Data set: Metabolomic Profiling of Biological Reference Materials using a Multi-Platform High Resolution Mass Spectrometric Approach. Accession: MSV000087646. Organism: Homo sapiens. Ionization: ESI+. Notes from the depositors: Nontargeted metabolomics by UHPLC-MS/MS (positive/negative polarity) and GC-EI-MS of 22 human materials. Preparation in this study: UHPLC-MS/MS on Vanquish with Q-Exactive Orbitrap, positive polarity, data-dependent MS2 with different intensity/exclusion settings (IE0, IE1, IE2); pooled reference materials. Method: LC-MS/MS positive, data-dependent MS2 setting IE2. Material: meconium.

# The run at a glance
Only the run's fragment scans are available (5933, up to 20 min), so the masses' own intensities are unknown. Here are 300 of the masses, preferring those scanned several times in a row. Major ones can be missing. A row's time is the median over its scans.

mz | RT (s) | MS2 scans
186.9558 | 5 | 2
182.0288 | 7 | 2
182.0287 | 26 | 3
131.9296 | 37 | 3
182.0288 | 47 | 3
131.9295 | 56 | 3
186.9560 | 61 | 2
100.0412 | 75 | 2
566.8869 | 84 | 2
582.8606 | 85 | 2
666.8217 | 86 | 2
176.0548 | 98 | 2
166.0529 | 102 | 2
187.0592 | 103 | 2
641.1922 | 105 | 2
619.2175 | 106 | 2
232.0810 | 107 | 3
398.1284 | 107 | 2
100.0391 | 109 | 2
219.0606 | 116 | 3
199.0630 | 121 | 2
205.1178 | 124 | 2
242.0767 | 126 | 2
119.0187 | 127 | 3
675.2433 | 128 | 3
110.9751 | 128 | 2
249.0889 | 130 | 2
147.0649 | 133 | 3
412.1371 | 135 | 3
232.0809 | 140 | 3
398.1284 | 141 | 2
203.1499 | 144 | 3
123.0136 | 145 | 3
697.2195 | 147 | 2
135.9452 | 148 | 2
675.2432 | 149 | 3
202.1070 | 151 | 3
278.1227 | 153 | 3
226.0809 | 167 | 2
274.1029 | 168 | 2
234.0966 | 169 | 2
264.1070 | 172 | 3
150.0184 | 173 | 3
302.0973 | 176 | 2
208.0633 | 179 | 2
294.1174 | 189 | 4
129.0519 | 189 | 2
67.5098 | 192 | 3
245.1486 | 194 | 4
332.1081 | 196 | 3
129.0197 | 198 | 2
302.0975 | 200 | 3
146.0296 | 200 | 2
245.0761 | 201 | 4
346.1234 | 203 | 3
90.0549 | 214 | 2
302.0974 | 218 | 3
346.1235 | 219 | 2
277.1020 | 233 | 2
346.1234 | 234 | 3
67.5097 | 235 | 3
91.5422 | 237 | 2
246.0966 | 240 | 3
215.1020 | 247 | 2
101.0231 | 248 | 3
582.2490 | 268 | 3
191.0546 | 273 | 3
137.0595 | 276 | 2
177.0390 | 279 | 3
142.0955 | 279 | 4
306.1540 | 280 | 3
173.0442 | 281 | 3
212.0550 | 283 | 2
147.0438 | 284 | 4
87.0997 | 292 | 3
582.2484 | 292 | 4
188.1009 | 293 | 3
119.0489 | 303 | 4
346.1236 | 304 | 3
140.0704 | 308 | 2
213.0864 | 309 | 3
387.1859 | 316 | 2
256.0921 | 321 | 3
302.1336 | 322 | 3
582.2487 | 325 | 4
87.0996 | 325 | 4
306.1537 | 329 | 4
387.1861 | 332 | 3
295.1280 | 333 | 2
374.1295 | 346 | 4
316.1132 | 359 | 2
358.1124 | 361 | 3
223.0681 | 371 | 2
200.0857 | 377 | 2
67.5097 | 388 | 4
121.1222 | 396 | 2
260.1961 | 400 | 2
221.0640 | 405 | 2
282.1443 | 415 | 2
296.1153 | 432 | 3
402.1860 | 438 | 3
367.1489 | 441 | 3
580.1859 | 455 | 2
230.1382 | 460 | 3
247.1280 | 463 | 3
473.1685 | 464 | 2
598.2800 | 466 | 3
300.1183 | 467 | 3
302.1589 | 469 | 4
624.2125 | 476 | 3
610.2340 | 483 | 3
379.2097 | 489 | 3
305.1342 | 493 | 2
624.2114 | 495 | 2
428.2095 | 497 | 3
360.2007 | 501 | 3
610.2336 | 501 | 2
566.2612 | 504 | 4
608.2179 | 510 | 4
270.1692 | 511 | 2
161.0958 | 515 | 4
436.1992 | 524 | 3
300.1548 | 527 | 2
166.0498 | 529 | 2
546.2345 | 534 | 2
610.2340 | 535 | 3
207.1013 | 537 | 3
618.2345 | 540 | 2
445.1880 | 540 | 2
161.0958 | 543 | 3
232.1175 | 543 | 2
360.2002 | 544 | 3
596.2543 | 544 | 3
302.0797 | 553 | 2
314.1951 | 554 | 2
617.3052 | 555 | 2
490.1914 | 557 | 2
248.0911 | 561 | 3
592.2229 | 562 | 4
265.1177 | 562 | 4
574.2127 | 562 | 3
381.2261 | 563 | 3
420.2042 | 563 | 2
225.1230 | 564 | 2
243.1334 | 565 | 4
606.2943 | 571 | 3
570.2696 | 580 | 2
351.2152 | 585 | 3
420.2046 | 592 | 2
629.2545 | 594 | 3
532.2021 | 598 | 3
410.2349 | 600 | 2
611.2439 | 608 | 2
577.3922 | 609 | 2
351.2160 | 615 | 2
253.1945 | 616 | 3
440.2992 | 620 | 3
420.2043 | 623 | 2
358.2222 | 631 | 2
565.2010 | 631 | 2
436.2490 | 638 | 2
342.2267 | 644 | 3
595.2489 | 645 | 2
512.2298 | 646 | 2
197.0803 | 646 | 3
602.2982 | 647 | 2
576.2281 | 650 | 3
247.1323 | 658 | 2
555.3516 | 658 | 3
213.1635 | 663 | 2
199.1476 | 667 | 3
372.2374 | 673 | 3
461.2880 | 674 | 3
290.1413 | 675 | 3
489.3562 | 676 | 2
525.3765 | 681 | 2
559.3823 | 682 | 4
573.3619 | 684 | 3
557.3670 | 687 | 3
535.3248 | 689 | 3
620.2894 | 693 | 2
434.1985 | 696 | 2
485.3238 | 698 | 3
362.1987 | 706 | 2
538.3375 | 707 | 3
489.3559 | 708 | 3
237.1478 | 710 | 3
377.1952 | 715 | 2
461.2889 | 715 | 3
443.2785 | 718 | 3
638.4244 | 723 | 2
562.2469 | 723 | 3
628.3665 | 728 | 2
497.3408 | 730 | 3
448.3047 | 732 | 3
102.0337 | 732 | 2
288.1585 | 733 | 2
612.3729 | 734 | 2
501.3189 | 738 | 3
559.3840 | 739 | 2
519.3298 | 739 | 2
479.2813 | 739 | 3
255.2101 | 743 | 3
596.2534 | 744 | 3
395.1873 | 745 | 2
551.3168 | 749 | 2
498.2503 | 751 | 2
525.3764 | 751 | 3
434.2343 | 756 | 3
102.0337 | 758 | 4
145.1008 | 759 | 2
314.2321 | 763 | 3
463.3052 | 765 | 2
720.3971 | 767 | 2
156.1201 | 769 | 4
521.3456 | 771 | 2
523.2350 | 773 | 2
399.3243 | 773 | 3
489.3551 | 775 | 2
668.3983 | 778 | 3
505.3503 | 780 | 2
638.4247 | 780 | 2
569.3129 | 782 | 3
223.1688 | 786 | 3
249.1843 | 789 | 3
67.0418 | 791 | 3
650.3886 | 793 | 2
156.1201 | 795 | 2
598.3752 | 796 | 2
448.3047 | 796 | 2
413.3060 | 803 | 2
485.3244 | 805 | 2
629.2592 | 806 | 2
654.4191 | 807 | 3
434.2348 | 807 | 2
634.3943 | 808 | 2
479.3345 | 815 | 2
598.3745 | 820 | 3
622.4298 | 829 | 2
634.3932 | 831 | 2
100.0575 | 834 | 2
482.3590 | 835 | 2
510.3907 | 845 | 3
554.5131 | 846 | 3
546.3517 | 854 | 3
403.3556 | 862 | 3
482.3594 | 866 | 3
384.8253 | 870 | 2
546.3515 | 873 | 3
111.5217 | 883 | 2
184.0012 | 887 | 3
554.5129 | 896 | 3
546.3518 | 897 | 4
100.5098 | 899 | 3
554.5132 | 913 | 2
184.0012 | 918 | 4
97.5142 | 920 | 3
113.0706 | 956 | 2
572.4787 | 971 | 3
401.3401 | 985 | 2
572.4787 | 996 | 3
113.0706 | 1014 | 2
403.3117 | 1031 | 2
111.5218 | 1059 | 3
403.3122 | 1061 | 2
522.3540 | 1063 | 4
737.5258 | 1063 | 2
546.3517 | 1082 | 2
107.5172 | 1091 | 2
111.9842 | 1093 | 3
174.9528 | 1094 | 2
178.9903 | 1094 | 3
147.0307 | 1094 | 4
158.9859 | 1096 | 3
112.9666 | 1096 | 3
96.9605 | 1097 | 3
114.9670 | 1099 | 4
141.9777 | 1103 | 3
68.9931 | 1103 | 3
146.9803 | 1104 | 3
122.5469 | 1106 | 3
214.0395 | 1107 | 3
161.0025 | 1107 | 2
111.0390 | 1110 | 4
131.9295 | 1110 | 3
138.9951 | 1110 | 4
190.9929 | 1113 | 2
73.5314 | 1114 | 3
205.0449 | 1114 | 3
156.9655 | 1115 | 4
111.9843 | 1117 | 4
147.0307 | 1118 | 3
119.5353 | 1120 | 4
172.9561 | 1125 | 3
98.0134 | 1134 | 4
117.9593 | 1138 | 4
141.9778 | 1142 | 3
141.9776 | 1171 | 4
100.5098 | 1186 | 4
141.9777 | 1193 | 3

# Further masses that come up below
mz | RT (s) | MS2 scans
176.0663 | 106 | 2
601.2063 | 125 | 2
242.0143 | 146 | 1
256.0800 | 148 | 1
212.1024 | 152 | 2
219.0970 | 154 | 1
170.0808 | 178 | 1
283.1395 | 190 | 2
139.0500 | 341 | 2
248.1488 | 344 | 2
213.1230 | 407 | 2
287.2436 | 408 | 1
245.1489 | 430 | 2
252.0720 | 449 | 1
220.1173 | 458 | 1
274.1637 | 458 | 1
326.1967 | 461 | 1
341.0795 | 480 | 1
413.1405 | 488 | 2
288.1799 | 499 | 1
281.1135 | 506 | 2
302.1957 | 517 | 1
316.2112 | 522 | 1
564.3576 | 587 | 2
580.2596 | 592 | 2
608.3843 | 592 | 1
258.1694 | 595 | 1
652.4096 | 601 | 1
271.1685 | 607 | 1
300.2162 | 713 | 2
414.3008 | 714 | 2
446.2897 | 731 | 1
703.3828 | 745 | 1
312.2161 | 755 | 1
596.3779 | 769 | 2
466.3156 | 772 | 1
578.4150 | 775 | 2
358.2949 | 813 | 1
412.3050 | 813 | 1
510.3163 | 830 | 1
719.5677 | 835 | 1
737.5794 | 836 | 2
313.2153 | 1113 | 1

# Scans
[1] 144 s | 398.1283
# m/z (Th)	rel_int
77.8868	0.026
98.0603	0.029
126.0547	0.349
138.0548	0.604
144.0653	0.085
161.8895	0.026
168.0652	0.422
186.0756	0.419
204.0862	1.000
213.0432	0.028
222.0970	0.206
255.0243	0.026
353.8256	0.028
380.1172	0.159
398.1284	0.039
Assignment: [M+H]+ of C14H23NO12; a weak lead is beta-GlcpA-(1->3)-GalpNAc, CC(=O)NC1C(O)OC(CO)C(O)C1OC1OC(C(=O)O)C(O)C(O)C1O or something close to it. Likely class: Organooxygen compounds.
Peak assignments:
- 398.1284: precursor
- 380.1172: C14H22NO11+ loss of H2O
- 222.0970: C8H16NO6+ loss of C6H8O6
- 204.0862: C8H14NO5+ loss of C6H10O7
- 186.0756: C8H12NO4+
- 168.0652: C8H10NO3+
- 144.0653: C6H10NO3+
- 138.0548: C7H8NO2+
- 126.0547: C6H8NO2+

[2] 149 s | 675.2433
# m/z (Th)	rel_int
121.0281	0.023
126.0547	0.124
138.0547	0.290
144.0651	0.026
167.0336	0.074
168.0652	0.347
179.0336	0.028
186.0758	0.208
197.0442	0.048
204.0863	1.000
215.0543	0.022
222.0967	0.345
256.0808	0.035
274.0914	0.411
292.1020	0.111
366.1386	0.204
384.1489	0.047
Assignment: [M+H]+, C25H42N2O19, CC(=O)NC1C(O)OC(CO)C(OC2OC(CO)C(O)C(OC3(C(=O)O)CC(O)C(NC(C)=O)C(C(O)C(O)CO)O3)C2O)C1O, 3'-SLN [level 2] Alternative with the same formula: 6'-SLN (CC(=O)NC1C(O)OC(CO)C(OC2OC(COC3(C(=O)O)CC(O)C(NC(C)=O)C(C(O)C(O)CO)O3)C(O)C(O)C2O)C1O).
Peak assignments:
- 384.1489: C14H26NO11+
- 366.1386: C14H24NO10+
- 292.1020: C11H18NO8+
- 274.0914: C11H16NO7+
- 256.0808: C11H14NO6+
- 222.0967: C8H16NO6+
- 215.0543: C9H11O6+
- 204.0863: C8H14NO5+
- 197.0442: C9H9O5+
- 186.0758: C8H12NO4+
- 179.0336: C9H7O4+
- 168.0652: C8H10NO3+
- 167.0336: C8H7O4+
- 144.0651: C6H10NO3+
- 138.0547: C7H8NO2+
- 126.0547: C6H8NO2+
- 121.0281: C7H5O2+

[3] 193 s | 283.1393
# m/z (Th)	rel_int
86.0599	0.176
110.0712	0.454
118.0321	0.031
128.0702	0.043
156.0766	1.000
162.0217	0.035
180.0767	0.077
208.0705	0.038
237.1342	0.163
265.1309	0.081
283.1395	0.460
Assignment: Tentatively CC(=O)NCCCC(=O)NC(Cc1cnc[nH]1)C(=O)O (C12H18N4O4, [M+H]+). Likely class: Carboxylic acids and derivatives.
Peak assignments:
- 283.1395: precursor
- 237.1342: C11H17N4O2+ loss of CH2O2
- 180.0767: C8H10N3O2+ loss of C4H9NO2
- 156.0766: C6H10N3O2+ loss of C6H9NO2
- 128.0702: C6H10NO2+ loss of C6H9N3O2
- 110.0712: C5H8N3+ loss of C7H11NO4
- 86.0599: C4H8NO+ loss of C8H11N3O3
Structure candidates for C12H18N4O4 [M+H]+, most likely first:
- 56% CC(=O)NCCCC(=O)NC(Cc1cnc[nH]1)C(=O)O
- 44% something else

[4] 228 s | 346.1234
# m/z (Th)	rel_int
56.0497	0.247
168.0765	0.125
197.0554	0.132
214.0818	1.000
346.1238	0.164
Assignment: Tentatively 3-(3-amino-3-carboxypropyl)uridine, NC(CCn1c(=O)ccn(C2OC(CO)C(O)C2O)c1=O)C(=O)O (C13H19N3O8, [M+H]+).
Peak assignments:
- 346.1238: precursor
- 214.0818: C8H12N3O4+ loss of C5H8O4
- 197.0554: C8H9N2O4+ loss of C5H11NO4
- 168.0765: C7H10N3O2+ loss of C6H10O6
- 56.0497: C3H6N+
Structure candidates for C13H19N3O8 [M+H]+, most likely first:
- 66% 3-(3-amino-3-carboxypropyl)uridine, NC(CCn1c(=O)ccn(C2OC(CO)C(O)C2O)c1=O)C(=O)O
- 34% something else

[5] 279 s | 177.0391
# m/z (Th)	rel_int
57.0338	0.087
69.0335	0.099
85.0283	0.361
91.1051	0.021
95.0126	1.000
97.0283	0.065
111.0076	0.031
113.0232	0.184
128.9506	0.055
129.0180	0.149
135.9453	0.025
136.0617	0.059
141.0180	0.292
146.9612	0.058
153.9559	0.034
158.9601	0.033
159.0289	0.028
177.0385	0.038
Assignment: C6H8O6, seen as [M+H]+. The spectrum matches Ascorbic acid, O=C1OC(C(O)CO)C(O)=C1O (MSI level 2). Ambiguous: OCC(O)c1oc(O)c(O)c1O fits too.
Peak assignments:
- 177.0385: precursor
- 141.0180: C6H5O4+ loss of 2 H2O
- 129.0180: C5H5O4+ loss of CH4O2
- 113.0232: C5H5O3+ loss of CH2O2 + H2O
- 111.0076: C5H3O3+
- 97.0283: C5H5O2+ loss of CH4O4
- 95.0126: C5H3O2+
- 85.0283: C4H5O2+ loss of C2H4O4
- 69.0335: C4H5O+ loss of C2H4O5
- 57.0338: C3H5O+ loss of C3H4O5

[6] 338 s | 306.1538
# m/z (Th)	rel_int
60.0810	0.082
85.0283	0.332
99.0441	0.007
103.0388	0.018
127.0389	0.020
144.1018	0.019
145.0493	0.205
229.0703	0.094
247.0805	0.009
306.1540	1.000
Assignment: Probably CAR 6:1;O3, C13H23NO7, as [M+H]+.
Peak assignments:
- 306.1540: precursor
- 229.0703: C10H13O6+
- 145.0493: C6H9O4+ loss of C7H15NO3
- 144.1018: C7H14NO2+ loss of C6H10O5
- 127.0389: C6H7O3+ loss of C7H17NO4
- 103.0388: C4H7O3+
- 85.0283: C4H5O2+
- 60.0810: C3H10N+

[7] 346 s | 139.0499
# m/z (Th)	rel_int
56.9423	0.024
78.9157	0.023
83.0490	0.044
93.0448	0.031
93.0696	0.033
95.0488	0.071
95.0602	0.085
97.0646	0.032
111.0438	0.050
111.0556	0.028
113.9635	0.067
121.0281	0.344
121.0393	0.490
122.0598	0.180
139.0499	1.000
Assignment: [M+H]+ of C6H6N2O2; a weak lead is Urocanic acid, O=C(O)C=Cc1cnc[nH]1 or something close to it.

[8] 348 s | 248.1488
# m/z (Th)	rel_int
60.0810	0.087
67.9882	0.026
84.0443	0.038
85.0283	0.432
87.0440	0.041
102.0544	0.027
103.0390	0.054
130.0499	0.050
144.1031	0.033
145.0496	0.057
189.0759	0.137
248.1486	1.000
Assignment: CAR 4:0;O, C11H21NO5, [M+H]+; acylcarnitine by its class-specific fragments. The places of the oxygens and of any double bond are not determined.
Peak assignments:
- 248.1486: precursor
- 189.0759: C8H13O5+ loss of C3H9N
- 145.0496: C6H9O4+ loss of C5H13NO
- 130.0499: C5H8NO3+ loss of C6H14O2
- 103.0390: C4H7O3+ loss of C7H15NO2
- 102.0544: C4H8NO2+ loss of C7H14O3
- 87.0440: C4H7O2+ loss of C7H15NO3
- 85.0283: C4H5O2+ loss of C7H17NO3
- 84.0443: C4H6NO+ loss of C7H16O4
- 60.0810: C3H10N+ loss of C8H12O5

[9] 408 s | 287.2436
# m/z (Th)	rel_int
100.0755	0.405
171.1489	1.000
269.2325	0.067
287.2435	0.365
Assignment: Likely N1,N12-Diacetylspermine, CC(=O)NCCCNCCCCNCCCNC(C)=O (C14H30N4O2, [M+H]+). Likely class: Carboximidic acids and derivatives.
Peak assignments:
- 287.2435: precursor
- 269.2325: C14H29N4O+ loss of H2O
- 171.1489: C9H19N2O+ (*CCCCNCCCNC(C)=O)
- 100.0755: C5H10NO+ (*CCCNC(C)=O)
Structure candidates for C14H30N4O2 [M+H]+, most likely first:
- 72% N1,N12-Diacetylspermine, CC(=O)NCCCNCCCCNCCCNC(C)=O
- 28% something else

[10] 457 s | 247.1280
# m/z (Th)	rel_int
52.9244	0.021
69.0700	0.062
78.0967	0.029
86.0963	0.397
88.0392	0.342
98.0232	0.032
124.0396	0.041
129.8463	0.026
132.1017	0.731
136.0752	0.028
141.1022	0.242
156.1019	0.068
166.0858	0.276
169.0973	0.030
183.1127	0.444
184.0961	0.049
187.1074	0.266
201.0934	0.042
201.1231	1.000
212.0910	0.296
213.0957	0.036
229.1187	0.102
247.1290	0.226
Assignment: [M+H]+ of C10H18N2O5. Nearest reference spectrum aspartylleucine, CC(C)CC(NC(=O)C(N)CC(=O)O)C(=O)O; the fit is partial, so an isomer is as likely.
Peak assignments:
- 247.1290: precursor
- 229.1187: C10H17N2O4+ loss of H2O
- 212.0910: C10H14NO4+ loss of H2O + NH3
- 201.1231: C9H17N2O3+ loss of CH2O2
- 187.1074: C8H15N2O3+ loss of C2H4O2
- 184.0961: C9H14NO3+ loss of CH5NO2
- 183.1127: C9H15N2O2+ loss of CH2O2 + H2O
- 169.0973: C8H13N2O2+ loss of C2H6O3
- 166.0858: C9H12NO2+
- 156.1019: C8H14NO2+ loss of C2H5NO3
- 141.1022: C7H13N2O+ loss of C3H6O4
- 132.1017: C6H14NO2+ loss of C4H5NO3
- 124.0396: C6H6NO2+
- 98.0232: C4H4NO2+ loss of C6H15NO3
- 88.0392: C3H6NO2+ loss of C7H13NO3
- 86.0963: C5H12N+ loss of C5H7NO5
- 69.0700: C5H9+ loss of C5H10N2O5

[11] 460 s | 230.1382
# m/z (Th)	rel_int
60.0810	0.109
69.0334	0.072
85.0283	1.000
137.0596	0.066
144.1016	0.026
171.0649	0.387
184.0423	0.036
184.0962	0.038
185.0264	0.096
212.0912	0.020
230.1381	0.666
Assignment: acylcarnitine; CAR 4:1; C11H19NO4; [M+H]+.
Peak assignments:
- 230.1381: precursor
- 171.0649: C8H11O4+ loss of C3H9N
- 137.0596: C8H9O2+
- 85.0283: C4H5O2+ loss of C7H15NO2
- 69.0334: C4H5O+ loss of C7H15NO3
- 60.0810: C3H10N+ loss of C8H10O4

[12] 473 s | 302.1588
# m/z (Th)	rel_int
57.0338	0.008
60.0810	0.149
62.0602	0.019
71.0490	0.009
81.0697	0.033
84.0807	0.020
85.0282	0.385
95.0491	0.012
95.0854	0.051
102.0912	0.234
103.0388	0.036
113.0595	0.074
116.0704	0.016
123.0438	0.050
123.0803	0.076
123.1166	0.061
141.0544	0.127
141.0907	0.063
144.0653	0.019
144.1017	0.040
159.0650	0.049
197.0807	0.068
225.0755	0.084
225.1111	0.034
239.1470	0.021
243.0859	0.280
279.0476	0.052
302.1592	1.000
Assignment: [M+H]+ of CAR 7:2;O2, C14H23NO6 (rule-based lipid annotation).
Peak assignments:
- 302.1592: precursor
- 243.0859: C11H15O6+ loss of C3H9N
- 225.1111: C12H17O4+ loss of C2H7NO2
- 225.0755: C11H13O5+
- 197.0807: C10H13O4+ loss of C4H11NO2
- 159.0650: C7H11O4+ loss of C7H13NO2
- 144.1017: C7H14NO2+ loss of C7H10O4
- 144.0653: C6H10NO3+ loss of C8H14O3
- 141.0907: C8H13O2+ loss of C6H11NO4
- 141.0544: C7H9O3+ loss of C7H15NO3
- 123.1166: C9H15+ loss of C5H9NO6
- 123.0803: C8H11O+ loss of C6H13NO5
- 123.0438: C7H7O2+ loss of C7H17NO4
- 116.0704: C5H10NO2+ loss of C9H14O4
- 113.0595: C6H9O2+ loss of C8H15NO4
- 103.0388: C4H7O3+ loss of C10H17NO3
- 102.0912: C5H12NO+
- 95.0854: C7H11+
- 85.0282: C4H5O2+
- 84.0807: C5H10N+
- 81.0697: C6H9+
- 62.0602: C2H8NO+
- 60.0810: C3H10N+

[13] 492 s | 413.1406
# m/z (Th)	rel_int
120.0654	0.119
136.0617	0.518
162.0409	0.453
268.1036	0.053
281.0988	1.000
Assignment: N6-Threonylcarbamoyladenosine, C15H20N6O8, [M+H]+, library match (level 2). SMILES CC(O)C(NC(=O)Nc1ncnc2c1ncn2C1OC(CO)C(O)C1O)C(=O)O. Belongs to Nucleosides, nucleotides, and analogues / Purine nucleosides.
Peak assignments:
- 281.0988: C10H13N6O4+ (*n1cnc2c(NC(=O)NC(C(=O)O)C(C)O)ncnc21)
- 268.1036: C10H14N5O4+ (*Nc1ncnc2c1ncn2C1OC(CO)C(O)C1O)
- 162.0409: C6H4N5O+
- 136.0617: C5H6N5+ protonated adenine
- 120.0654: C4H10NO3+ (*NC(C(=O)O)C(C)O)

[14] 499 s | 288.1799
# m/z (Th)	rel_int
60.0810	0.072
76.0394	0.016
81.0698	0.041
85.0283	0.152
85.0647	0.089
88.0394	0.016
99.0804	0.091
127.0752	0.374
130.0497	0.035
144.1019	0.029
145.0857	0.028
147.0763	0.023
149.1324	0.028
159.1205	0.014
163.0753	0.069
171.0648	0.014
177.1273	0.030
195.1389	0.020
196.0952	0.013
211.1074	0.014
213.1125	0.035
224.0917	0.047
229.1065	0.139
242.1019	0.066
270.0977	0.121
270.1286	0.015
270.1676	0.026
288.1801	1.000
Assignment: CAR 7:1;O, C14H25NO5, [M+H]+; acylcarnitine by its class-specific fragments.
Peak assignments:
- 288.1801: precursor
- 229.1065: C11H17O5+ loss of C3H9N
- 213.1125: C11H17O4+ loss of C3H9NO
- 177.1273: C12H17O+
- 149.1324: C11H17+ loss of C3H9NO5
- 145.0857: C7H13O3+ loss of C7H13NO2
- 144.1019: C7H14NO2+ loss of C7H12O3
- 130.0497: C5H8NO3+ loss of C9H18O2
- 127.0752: C7H11O2+ loss of C7H15NO3
- 99.0804: C6H11O+ loss of C8H15NO4
- 88.0394: C3H6NO2+
- 85.0647: C5H9O+
- 85.0283: C4H5O2+
- 81.0698: C6H9+
- 76.0394: C2H6NO2+
- 60.0810: C3H10N+

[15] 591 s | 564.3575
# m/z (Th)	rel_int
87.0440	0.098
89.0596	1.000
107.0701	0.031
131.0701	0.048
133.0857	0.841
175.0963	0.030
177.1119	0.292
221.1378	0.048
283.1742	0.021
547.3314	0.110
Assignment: Level 2: dodecaethylene glycol | C24H50O13 | [M+NH4]+ | OCCOCCOCCOCCOCCOCCOCCOCCOCCOCCOCCOCCO.
Peak assignments:
- 547.3314: C24H51O13+ loss of NH3
- 221.1378: C10H21O5+ (*CCOCCOCCOCCOCCO)
- 177.1119: C8H17O4+ (*CCOCCOCCOCCO)
- 175.0963: C8H15O4+
- 133.0857: C6H13O3+ (*CCOCCOCCO)
- 131.0701: C6H11O3+
- 89.0596: C4H9O2+ (*CCOCCO)
- 87.0440: C4H7O2+

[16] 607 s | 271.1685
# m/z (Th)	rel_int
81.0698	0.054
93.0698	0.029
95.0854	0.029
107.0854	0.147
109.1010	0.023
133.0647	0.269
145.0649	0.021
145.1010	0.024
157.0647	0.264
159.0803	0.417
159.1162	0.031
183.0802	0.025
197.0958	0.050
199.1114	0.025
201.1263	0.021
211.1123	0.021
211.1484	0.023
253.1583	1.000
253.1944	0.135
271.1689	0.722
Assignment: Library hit: Estrone; C18H22O2; [M+H]+; CC12CCC3c4ccc(O)cc4CCC3C1CCC2=O. Regioisomers cannot be ruled out by MS2.
Peak assignments:
- 271.1689: precursor
- 253.1583: C18H21O+ loss of H2O
- 211.1123: C15H15O+ loss of C3H8O
- 201.1263: C14H17O+ loss of C4H6O
- 197.0958: C14H13O+ loss of C4H10O
- 183.0802: C13H11O+ loss of C5H12O
- 159.0803: C11H11O+ loss of C7H12O
- 157.0647: C11H9O+ loss of C7H14O
- 145.0649: C10H9O+ loss of C8H14O
- 133.0647: C9H9O+ loss of C9H14O
- 109.1010: C8H13+ loss of C10H10O2
- 107.0854: C8H11+ loss of C10H12O2
- 95.0854: C7H11+ loss of C11H12O2
- 93.0698: C7H9+ loss of C11H14O2
- 81.0698: C6H9+ loss of C12H14O2

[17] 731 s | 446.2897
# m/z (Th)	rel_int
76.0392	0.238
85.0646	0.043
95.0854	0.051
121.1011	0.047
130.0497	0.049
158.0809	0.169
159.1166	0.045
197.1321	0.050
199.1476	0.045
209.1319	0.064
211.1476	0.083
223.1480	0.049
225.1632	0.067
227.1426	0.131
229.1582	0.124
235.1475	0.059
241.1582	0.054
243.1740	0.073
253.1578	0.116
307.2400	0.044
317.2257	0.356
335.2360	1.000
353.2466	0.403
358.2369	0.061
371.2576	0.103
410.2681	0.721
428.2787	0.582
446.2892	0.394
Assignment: [M+H-H2O]+ of C26H41NO6; a weak lead is 7-oxo-glycodeoxycholate, CC(CCC(=O)NCC(=O)O)C1CCC2C3C(=O)CC4CC(O)CCC4(C)C3CC(O)C12C or something close to it. Likely class: Steroids and steroid derivatives.
Peak assignments:
- 446.2892: precursor
- 428.2787: C26H38NO4+ loss of H2O
- 410.2681: C26H36NO3+ loss of 2 H2O
- 371.2576: C24H35O3+ loss of C2H5NO2
- 358.2369: C22H32NO3+ loss of C4H8O2
- 353.2466: C24H33O2+ loss of C2H7NO3
- 335.2360: C24H31O+
- 317.2257: C24H29+
- 253.1578: C18H21O+ loss of C8H19NO4
- 243.1740: C17H23O+
- 241.1582: C17H21O+
- 235.1475: C18H19+
- 229.1582: C16H21O+
- 227.1426: C16H19O+
- 225.1632: C17H21+
- 223.1480: C17H19+
- 211.1476: C16H19+
- 209.1319: C16H17+
- 199.1476: C15H19+
- 197.1321: C15H17+
- 159.1166: C12H15+
- 158.0809: C7H12NO3+
- 130.0497: C5H8NO3+
- 121.1011: C9H13+
- 95.0854: C7H11+
- 85.0646: C5H9O+
- 76.0392: C2H6NO2+
Structure candidates for C26H41NO6 [M+H-H2O]+, most likely first:
- 25% 7-oxo-glycodeoxycholate, CC(CCC(=O)NCC(=O)O)C1CCC2C3C(=O)CC4CC(O)CCC4(C)C3CC(O)C12C
- 75% something else

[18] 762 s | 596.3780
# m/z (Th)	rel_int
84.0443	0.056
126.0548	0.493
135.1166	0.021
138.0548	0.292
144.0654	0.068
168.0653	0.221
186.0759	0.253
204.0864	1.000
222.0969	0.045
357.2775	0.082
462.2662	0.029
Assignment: [M+H]+ of C32H53NO9; a weak lead is CC(=O)NC1C(OC2CC3C4CCC(C(C)CCC(=O)O)C4(C)CCC3C3(C)CCC(O)CC23)OC(CO)C(O)C1O or something close to it. Likely class: Steroids and steroid derivatives.
Peak assignments:
- 357.2775: C24H37O2+
- 222.0969: C8H16NO6+
- 204.0864: C8H14NO5+
- 186.0759: C8H12NO4+
- 168.0653: C8H10NO3+
- 144.0654: C6H10NO3+
- 138.0548: C7H8NO2+
- 126.0548: C6H8NO2+
- 84.0443: C4H6NO+
Structure candidates for C32H53NO9 [M+H]+, most likely first:
- 9% CC(=O)NC1C(OC2CC3C4CCC(C(C)CCC(=O)O)C4(C)CCC3C3(C)CCC(O)CC23)OC(CO)C(O)C1O
- 8% CC(=O)NC1C(OC2CCC3(C)C(C2)CC(O)C2C3CCC3(C)C(C(C)CCC(=O)O)CCC23)OC(CO)C(O)C1O
- 5% CC(=O)NC1C(OC2CC3CC(O)CCC3(C)C3CCC4(C)C(C(C)CCC(=O)O)CCC4C23)OC(CO)C(O)C1O
- 5% CC(=O)NC1C(OC2CCC3(C)C(CCC4C3CC(O)C3(C)C(C(C)CCC(=O)O)CCC43)C2)OC(CO)C(O)C1O
- 4% CC(=O)NC1C(OC2CCC3(C)C(C2)C(O)CC2C4CCC(C(C)CCC(=O)O)C4(C)CCC23)OC(CO)C(O)C1O
- 69% something else

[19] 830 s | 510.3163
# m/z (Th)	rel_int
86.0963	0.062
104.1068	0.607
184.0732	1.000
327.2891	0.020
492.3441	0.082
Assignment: Tentatively the lipid LPC 16:1;O (C24H48NO8P, [M+H]+).
Peak assignments:
- 184.0732: C5H15NO4P+
- 104.1068: C5H14NO+
- 86.0963: C5H12N+

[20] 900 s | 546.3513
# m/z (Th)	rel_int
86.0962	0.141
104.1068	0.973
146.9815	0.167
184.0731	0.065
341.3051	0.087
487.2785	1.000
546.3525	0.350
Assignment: [M+Na]+ of LPC 18:0, C26H54NO7P; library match, given at the level the spectrum supports.
Peak assignments:
- 546.3525: precursor
- 487.2785: C23H45NaO7P+ loss of C3H9N
- 341.3051: C21H41O3+
- 146.9815: C2H5NaO4P+
- 104.1068: C5H14NO+
- 86.0962: C5H12N+

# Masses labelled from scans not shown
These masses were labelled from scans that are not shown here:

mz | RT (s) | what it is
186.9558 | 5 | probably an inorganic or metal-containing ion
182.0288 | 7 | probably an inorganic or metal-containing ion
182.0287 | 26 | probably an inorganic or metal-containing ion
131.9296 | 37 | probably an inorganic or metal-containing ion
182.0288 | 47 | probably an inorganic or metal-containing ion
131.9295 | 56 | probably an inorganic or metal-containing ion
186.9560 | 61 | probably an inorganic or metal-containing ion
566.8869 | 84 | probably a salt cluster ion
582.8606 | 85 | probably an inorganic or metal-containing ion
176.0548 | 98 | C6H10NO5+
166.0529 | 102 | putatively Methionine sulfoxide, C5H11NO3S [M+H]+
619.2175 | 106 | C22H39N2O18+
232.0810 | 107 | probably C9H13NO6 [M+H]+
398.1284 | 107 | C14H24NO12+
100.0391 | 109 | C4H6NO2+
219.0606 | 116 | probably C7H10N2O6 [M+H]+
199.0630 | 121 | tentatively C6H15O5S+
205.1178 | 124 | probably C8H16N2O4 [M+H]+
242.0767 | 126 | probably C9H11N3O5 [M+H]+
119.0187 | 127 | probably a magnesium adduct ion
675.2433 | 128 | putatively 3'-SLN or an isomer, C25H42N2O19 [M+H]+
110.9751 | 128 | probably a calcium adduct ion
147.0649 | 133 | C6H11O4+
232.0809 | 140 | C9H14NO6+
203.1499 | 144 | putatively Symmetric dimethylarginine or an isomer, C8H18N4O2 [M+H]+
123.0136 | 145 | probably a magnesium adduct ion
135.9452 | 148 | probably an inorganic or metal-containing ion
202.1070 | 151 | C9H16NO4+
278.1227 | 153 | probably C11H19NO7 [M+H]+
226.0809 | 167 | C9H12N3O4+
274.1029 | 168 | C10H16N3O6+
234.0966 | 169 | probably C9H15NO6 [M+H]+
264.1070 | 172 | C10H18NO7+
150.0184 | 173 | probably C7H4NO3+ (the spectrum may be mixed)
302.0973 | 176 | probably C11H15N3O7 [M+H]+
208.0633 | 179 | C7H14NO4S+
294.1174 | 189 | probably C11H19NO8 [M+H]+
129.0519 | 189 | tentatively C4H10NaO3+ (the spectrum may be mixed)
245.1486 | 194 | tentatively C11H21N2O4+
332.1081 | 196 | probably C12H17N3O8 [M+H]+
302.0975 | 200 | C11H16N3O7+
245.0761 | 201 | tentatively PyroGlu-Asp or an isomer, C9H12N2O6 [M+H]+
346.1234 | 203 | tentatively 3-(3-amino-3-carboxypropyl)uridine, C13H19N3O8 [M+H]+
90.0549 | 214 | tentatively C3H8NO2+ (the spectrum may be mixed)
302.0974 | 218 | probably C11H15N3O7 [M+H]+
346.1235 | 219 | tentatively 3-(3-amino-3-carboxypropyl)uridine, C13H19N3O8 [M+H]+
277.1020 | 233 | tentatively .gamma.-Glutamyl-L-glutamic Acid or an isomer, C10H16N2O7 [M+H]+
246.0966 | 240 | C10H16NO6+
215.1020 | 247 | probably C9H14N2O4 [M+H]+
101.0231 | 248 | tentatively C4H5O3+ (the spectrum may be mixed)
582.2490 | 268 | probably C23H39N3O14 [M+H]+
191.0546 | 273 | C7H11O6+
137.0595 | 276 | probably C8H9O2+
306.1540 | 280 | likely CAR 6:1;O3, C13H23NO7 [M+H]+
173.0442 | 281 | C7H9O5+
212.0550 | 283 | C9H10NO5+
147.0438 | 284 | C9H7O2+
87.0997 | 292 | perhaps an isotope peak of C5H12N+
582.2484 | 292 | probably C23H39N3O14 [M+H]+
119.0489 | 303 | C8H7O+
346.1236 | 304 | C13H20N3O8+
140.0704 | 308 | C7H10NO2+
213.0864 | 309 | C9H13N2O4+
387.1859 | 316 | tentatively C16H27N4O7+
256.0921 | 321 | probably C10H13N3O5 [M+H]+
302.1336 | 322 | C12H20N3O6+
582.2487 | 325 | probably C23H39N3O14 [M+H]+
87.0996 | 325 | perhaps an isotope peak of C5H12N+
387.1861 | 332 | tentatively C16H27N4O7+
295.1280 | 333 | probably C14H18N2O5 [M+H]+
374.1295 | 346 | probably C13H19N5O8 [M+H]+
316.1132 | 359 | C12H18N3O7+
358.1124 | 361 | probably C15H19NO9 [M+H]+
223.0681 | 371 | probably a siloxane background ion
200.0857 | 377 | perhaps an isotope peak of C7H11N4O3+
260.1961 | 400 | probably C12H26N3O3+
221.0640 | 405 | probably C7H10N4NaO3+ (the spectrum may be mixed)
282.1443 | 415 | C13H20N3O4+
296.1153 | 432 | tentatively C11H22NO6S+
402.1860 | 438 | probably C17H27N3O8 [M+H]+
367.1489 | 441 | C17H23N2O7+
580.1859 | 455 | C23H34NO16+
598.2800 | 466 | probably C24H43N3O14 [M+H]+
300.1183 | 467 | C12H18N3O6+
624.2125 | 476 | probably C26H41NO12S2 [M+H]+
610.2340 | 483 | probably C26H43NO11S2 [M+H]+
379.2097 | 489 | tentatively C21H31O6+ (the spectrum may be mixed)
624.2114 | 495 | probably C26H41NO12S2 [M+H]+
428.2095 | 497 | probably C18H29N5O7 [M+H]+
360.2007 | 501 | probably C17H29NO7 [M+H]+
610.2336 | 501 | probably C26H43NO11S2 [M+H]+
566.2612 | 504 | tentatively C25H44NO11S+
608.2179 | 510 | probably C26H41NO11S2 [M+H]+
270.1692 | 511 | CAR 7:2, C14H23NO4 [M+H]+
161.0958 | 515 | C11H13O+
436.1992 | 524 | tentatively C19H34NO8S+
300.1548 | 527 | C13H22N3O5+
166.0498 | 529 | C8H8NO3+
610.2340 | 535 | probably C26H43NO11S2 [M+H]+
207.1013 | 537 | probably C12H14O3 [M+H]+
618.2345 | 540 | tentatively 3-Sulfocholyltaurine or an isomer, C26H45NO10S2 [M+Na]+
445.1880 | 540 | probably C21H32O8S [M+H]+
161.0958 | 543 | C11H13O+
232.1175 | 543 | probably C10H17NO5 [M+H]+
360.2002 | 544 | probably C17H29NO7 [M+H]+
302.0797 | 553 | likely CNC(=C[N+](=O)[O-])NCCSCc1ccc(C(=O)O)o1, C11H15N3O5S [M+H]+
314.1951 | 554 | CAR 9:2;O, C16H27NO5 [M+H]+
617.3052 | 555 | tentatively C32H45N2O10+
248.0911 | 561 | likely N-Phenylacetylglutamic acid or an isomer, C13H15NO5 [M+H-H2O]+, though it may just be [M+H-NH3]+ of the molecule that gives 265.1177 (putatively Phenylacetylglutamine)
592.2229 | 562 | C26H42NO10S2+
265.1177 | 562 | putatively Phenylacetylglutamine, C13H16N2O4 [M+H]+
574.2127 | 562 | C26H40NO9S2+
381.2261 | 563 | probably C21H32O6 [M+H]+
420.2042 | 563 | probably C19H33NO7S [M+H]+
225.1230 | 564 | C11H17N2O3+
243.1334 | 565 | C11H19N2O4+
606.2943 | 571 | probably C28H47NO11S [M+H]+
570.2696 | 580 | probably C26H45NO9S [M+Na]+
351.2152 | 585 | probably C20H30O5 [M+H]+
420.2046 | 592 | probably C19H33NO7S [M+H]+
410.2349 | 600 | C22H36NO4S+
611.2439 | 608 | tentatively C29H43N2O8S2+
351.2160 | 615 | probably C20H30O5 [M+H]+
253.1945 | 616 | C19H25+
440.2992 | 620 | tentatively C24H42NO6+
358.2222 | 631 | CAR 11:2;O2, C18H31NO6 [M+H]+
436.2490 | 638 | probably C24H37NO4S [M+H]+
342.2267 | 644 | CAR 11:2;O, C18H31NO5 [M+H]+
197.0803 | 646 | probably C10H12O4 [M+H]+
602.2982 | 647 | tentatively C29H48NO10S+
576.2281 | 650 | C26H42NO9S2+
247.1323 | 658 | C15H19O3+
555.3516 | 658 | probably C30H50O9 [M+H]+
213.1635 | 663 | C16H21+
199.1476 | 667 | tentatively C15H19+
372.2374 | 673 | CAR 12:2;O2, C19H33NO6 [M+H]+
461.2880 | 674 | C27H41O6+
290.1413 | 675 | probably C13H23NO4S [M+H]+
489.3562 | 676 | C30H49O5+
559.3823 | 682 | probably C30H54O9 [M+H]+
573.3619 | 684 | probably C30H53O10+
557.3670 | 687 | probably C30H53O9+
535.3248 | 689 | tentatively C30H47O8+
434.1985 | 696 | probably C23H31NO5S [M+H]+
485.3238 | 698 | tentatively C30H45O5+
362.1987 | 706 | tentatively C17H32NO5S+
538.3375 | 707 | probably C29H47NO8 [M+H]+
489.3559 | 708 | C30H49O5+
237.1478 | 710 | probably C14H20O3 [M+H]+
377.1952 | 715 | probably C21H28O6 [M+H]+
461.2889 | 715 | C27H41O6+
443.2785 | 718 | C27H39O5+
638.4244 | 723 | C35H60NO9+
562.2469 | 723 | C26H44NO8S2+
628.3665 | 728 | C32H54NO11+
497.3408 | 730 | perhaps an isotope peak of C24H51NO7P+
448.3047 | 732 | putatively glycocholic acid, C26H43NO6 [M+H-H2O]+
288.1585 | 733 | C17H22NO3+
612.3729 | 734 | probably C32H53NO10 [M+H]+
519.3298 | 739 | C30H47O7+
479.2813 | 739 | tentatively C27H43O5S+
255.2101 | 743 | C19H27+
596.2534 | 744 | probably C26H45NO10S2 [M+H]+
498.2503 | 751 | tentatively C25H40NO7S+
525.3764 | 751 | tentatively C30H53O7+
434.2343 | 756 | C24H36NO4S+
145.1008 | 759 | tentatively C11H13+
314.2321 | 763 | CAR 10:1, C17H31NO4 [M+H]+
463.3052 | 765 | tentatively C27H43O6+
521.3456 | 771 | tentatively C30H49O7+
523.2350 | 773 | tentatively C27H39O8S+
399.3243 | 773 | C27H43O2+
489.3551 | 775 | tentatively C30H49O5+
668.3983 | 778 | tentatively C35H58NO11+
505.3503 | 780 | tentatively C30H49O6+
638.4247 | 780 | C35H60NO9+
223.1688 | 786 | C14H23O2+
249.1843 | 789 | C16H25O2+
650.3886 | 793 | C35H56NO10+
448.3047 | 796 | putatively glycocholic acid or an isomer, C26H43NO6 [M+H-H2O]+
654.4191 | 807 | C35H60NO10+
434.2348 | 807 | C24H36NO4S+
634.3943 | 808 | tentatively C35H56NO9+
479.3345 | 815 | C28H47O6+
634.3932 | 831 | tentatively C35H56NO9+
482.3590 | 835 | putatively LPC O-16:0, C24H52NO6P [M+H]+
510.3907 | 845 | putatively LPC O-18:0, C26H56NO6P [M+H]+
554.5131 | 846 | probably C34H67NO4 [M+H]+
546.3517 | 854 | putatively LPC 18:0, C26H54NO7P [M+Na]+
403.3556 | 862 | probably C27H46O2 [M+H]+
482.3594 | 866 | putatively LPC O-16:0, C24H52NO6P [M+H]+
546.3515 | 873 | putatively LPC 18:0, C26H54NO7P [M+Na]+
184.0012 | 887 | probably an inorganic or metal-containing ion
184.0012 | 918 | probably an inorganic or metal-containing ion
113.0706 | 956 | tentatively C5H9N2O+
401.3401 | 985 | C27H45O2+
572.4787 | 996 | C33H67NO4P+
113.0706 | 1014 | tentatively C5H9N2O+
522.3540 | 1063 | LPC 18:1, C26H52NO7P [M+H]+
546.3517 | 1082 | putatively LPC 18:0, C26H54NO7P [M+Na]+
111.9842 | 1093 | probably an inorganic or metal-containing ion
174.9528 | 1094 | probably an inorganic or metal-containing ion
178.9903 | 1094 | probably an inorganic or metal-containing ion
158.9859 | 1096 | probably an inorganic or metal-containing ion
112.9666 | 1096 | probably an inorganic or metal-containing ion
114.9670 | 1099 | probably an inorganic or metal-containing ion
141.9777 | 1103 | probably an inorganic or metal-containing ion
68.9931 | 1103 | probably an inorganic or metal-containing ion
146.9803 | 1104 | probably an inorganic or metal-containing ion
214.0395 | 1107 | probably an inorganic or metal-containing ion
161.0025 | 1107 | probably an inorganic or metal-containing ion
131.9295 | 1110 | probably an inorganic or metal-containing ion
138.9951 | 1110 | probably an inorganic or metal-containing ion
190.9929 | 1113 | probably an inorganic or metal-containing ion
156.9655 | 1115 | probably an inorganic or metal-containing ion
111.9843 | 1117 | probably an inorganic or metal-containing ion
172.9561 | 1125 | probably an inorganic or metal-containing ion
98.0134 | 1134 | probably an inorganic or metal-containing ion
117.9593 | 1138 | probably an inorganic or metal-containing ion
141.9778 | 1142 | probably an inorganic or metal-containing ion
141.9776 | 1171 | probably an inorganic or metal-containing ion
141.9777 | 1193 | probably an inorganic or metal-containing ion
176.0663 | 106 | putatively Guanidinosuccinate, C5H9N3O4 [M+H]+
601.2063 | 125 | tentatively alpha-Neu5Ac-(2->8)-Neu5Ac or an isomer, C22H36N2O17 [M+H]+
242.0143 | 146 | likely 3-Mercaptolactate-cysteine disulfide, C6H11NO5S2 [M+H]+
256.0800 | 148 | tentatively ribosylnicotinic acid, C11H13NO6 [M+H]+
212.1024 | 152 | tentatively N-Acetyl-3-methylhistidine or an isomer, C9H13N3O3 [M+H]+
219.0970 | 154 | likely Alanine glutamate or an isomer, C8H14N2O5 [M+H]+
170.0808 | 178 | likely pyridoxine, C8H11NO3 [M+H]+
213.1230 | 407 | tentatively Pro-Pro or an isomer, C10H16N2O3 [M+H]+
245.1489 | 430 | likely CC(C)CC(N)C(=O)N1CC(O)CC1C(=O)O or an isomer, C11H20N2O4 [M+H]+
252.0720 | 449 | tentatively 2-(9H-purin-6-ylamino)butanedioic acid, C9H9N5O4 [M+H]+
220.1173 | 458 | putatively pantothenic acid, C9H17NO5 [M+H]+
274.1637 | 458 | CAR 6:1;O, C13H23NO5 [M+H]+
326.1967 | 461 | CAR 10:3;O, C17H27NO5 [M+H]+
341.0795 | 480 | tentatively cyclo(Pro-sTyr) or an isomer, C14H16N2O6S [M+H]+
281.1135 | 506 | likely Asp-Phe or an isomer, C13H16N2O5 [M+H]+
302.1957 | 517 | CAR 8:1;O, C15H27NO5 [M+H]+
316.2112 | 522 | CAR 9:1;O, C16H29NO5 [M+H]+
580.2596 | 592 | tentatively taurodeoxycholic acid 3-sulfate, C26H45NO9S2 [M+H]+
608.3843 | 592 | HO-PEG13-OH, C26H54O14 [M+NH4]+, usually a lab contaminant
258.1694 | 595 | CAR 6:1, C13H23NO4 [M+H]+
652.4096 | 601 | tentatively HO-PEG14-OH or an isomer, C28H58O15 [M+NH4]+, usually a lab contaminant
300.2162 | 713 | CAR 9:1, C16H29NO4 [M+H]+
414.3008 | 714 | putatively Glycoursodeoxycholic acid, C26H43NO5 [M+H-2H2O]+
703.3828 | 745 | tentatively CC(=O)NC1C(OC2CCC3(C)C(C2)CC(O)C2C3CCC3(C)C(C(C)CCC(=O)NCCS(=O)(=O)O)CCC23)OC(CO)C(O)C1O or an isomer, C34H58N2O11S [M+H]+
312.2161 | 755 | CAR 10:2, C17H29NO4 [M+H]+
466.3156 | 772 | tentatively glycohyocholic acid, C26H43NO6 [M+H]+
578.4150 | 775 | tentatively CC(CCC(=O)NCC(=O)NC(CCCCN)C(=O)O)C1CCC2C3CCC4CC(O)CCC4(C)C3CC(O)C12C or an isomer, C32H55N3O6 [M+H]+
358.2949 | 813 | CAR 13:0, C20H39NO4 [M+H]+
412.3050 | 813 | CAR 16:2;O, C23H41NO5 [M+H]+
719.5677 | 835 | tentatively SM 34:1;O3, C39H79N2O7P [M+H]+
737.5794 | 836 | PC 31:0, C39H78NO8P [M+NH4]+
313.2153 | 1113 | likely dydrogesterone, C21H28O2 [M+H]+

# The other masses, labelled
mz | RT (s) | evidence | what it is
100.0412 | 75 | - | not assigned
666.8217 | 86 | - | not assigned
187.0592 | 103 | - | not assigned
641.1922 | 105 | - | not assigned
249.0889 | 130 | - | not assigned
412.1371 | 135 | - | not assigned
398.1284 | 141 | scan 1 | tentatively beta-GlcpA-(1->3)-GalpNAc or an isomer, C14H23NO12 [M+H]+
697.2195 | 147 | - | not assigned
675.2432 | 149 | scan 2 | putatively 3'-SLN or an isomer, C25H42N2O19 [M+H]+
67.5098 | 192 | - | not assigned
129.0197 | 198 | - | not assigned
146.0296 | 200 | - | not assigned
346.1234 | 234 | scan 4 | tentatively 3-(3-amino-3-carboxypropyl)uridine, C13H19N3O8 [M+H]+
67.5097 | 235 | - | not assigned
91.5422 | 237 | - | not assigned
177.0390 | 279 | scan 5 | putatively Ascorbic acid or an isomer, C6H8O6 [M+H]+
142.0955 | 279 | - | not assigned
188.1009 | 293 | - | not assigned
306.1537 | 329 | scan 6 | likely CAR 6:1;O3, C13H23NO7 [M+H]+
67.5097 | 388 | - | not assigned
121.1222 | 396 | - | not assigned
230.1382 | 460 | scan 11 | CAR 4:1, C11H19NO4 [M+H]+
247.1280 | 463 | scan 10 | tentatively aspartylleucine or an isomer, C10H18N2O5 [M+H]+
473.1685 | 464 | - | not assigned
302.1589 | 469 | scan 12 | CAR 7:2;O2, C14H23NO6 [M+H]+
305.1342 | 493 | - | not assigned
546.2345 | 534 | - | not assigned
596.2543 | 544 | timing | probably [M+H]+ of the molecule that gives 618.2345 (tentatively 3-Sulfocholyltaurine or an isomer)
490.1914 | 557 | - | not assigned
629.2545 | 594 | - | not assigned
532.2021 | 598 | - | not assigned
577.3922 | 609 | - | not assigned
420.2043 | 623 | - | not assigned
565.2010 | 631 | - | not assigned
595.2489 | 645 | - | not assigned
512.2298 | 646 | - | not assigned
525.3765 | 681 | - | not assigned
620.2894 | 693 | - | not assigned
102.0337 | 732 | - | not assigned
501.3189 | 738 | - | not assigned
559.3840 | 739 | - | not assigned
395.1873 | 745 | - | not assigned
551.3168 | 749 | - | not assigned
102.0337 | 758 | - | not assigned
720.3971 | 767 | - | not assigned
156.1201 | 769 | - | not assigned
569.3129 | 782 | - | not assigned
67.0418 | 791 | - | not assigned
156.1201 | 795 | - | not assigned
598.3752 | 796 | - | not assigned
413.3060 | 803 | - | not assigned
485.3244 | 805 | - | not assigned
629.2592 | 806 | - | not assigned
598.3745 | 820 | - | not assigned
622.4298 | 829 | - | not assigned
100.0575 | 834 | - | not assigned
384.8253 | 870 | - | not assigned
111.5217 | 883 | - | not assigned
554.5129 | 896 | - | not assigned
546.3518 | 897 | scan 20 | putatively LPC 18:0, C26H54NO7P [M+Na]+
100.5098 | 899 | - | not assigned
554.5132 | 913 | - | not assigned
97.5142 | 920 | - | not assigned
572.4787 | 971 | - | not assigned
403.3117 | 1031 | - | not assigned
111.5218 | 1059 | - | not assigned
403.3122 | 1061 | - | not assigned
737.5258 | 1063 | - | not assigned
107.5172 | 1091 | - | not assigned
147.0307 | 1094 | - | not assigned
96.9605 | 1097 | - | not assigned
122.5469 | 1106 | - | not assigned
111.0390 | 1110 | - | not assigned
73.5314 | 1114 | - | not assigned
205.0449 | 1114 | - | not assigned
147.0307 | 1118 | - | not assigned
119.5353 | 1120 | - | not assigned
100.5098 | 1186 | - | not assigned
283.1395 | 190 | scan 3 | tentatively CC(=O)NCCCC(=O)NC(Cc1cnc[nH]1)C(=O)O, C12H18N4O4 [M+H]+
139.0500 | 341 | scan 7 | tentatively Urocanic acid or an isomer, C6H6N2O2 [M+H]+
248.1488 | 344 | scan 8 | CAR 4:0;O, C11H21NO5 [M+H]+
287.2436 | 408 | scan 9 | likely N1,N12-Diacetylspermine, C14H30N4O2 [M+H]+
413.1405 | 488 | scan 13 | putatively N6-Threonylcarbamoyladenosine, C15H20N6O8 [M+H]+
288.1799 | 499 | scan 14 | CAR 7:1;O, C14H25NO5 [M+H]+
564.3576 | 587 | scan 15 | putatively dodecaethylene glycol, C24H50O13 [M+NH4]+, usually a lab contaminant
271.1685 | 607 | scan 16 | putatively Estrone, C18H22O2 [M+H]+
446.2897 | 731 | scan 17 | tentatively 7-oxo-glycodeoxycholate or an isomer, C26H41NO6 [M+H-H2O]+
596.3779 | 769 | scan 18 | tentatively CC(=O)NC1C(OC2CC3C4CCC(C(C)CCC(=O)O)C4(C)CCC3C3(C)CCC(O)CC23)OC(CO)C(O)C1O or an isomer, C32H53NO9 [M+H]+
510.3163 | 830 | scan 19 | tentatively LPC 16:1;O, C24H48NO8P [M+H]+

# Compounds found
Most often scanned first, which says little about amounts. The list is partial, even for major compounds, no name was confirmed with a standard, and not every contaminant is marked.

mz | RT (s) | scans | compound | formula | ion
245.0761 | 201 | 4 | tentatively PyroGlu-Asp or an isomer | C9H12N2O6 | [M+H]+
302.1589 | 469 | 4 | CAR 7:2;O2 | C14H23NO6 | [M+H]+
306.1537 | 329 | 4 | likely CAR 6:1;O3 | C13H23NO7 | [M+H]+
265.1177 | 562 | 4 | putatively Phenylacetylglutamine | C13H16N2O4 | [M+H]+
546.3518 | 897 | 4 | putatively LPC 18:0 | C26H54NO7P | [M+Na]+
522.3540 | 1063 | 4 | LPC 18:1 | C26H52NO7P | [M+H]+
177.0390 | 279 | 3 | putatively Ascorbic acid or an isomer | C6H8O6 | [M+H]+
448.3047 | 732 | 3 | putatively glycocholic acid | C26H43NO6 | [M+H-H2O]+
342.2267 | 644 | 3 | CAR 11:2;O | C18H31NO5 | [M+H]+
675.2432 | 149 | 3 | putatively 3'-SLN or an isomer | C25H42N2O19 | [M+H]+
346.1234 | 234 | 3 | tentatively 3-(3-amino-3-carboxypropyl)uridine | C13H19N3O8 | [M+H]+
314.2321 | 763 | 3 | CAR 10:1 | C17H31NO4 | [M+H]+
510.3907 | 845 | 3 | putatively LPC O-18:0 | C26H56NO6P | [M+H]+
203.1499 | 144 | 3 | putatively Symmetric dimethylarginine or an isomer | C8H18N4O2 | [M+H]+
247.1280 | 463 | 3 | tentatively aspartylleucine or an isomer | C10H18N2O5 | [M+H]+
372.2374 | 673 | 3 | CAR 12:2;O2 | C19H33NO6 | [M+H]+
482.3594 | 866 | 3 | putatively LPC O-16:0 | C24H52NO6P | [M+H]+
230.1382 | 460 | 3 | CAR 4:1 | C11H19NO4 | [M+H]+
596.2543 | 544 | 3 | tentatively 3-Sulfocholyltaurine or an isomer | C26H45NO10S2 | probably [M+H]+
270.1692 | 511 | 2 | CAR 7:2 | C14H23NO4 | [M+H]+
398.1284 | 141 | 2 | tentatively beta-GlcpA-(1->3)-GalpNAc or an isomer | C14H23NO12 | [M+H]+
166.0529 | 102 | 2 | putatively Methionine sulfoxide | C5H11NO3S | [M+H]+
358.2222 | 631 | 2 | CAR 11:2;O2 | C18H31NO6 | [M+H]+
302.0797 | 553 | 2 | likely CNC(=C[N+](=O)[O-])NCCSCc1ccc(C(=O)O)o1 | C11H15N3O5S | [M+H]+
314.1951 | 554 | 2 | CAR 9:2;O | C16H27NO5 | [M+H]+
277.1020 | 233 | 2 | tentatively .gamma.-Glutamyl-L-glutamic Acid or an isomer | C10H16N2O7 | [M+H]+
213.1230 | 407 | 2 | tentatively Pro-Pro or an isomer | C10H16N2O3 | [M+H]+
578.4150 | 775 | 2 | tentatively CC(CCC(=O)NCC(=O)NC(CCCCN)C(=O)O)C1CCC2C3CCC4CC(O)CCC4(C)C3CC(O)C12C or an isomer | C32H55N3O6 | [M+H]+
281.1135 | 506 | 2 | likely Asp-Phe or an isomer | C13H16N2O5 | [M+H]+
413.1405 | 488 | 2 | putatively N6-Threonylcarbamoyladenosine | C15H20N6O8 | [M+H]+
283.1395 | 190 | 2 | tentatively CC(=O)NCCCC(=O)NC(Cc1cnc[nH]1)C(=O)O | C12H18N4O4 | [M+H]+
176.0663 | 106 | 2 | putatively Guanidinosuccinate | C5H9N3O4 | [M+H]+
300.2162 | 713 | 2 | CAR 9:1 | C16H29NO4 | [M+H]+
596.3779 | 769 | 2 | tentatively CC(=O)NC1C(OC2CC3C4CCC(C(C)CCC(=O)O)C4(C)CCC3C3(C)CCC(O)CC23)OC(CO)C(O)C1O or an isomer | C32H53NO9 | [M+H]+
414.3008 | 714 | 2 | putatively Glycoursodeoxycholic acid | C26H43NO5 | [M+H-2H2O]+
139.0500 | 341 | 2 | tentatively Urocanic acid or an isomer | C6H6N2O2 | [M+H]+
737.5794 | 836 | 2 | PC 31:0 | C39H78NO8P | [M+NH4]+
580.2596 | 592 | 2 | tentatively taurodeoxycholic acid 3-sulfate | C26H45NO9S2 | [M+H]+
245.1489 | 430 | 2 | likely CC(C)CC(N)C(=O)N1CC(O)CC1C(=O)O or an isomer | C11H20N2O4 | [M+H]+
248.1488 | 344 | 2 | CAR 4:0;O | C11H21NO5 | [M+H]+
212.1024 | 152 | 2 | tentatively N-Acetyl-3-methylhistidine or an isomer | C9H13N3O3 | [M+H]+
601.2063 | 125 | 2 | tentatively alpha-Neu5Ac-(2->8)-Neu5Ac or an isomer | C22H36N2O17 | [M+H]+
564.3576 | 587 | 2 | putatively dodecaethylene glycol, usually a lab contaminant | C24H50O13 | [M+NH4]+
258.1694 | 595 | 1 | CAR 6:1 | C13H23NO4 | [M+H]+
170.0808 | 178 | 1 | likely pyridoxine | C8H11NO3 | [M+H]+
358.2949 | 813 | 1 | CAR 13:0 | C20H39NO4 | [M+H]+
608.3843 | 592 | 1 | HO-PEG13-OH, usually a lab contaminant | C26H54O14 | [M+NH4]+
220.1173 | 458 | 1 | putatively pantothenic acid | C9H17NO5 | [M+H]+
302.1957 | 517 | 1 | CAR 8:1;O | C15H27NO5 | [M+H]+
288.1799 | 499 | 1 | CAR 7:1;O | C14H25NO5 | [M+H]+
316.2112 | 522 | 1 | CAR 9:1;O | C16H29NO5 | [M+H]+
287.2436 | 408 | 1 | likely N1,N12-Diacetylspermine | C14H30N4O2 | [M+H]+
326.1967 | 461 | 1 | CAR 10:3;O | C17H27NO5 | [M+H]+
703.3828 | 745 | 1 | tentatively CC(=O)NC1C(OC2CCC3(C)C(C2)CC(O)C2C3CCC3(C)C(C(C)CCC(=O)NCCS(=O)(=O)O)CCC23)OC(CO)C(O)C1O or an isomer | C34H58N2O11S | [M+H]+
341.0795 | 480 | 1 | tentatively cyclo(Pro-sTyr) or an isomer | C14H16N2O6S | [M+H]+
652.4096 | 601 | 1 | tentatively HO-PEG14-OH or an isomer, usually a lab contaminant | C28H58O15 | [M+NH4]+
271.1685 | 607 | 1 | putatively Estrone | C18H22O2 | [M+H]+
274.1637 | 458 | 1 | CAR 6:1;O | C13H23NO5 | [M+H]+
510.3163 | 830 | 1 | tentatively LPC 16:1;O | C24H48NO8P | [M+H]+
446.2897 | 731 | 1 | tentatively 7-oxo-glycodeoxycholate or an isomer | C26H41NO6 | [M+H-H2O]+
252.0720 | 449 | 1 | tentatively 2-(9H-purin-6-ylamino)butanedioic acid | C9H9N5O4 | [M+H]+
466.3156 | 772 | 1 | tentatively glycohyocholic acid | C26H43NO6 | [M+H]+
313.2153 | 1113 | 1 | likely dydrogesterone | C21H28O2 | [M+H]+
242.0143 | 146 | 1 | likely 3-Mercaptolactate-cysteine disulfide | C6H11NO5S2 | [M+H]+
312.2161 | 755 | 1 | CAR 10:2 | C17H29NO4 | [M+H]+
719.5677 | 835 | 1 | tentatively SM 34:1;O3 | C39H79N2O7P | [M+H]+
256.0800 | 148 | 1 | tentatively ribosylnicotinic acid | C11H13NO6 | [M+H]+
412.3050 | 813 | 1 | CAR 16:2;O | C23H41NO5 | [M+H]+
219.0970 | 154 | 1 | likely Alanine glutamate or an isomer | C8H14N2O5 | [M+H]+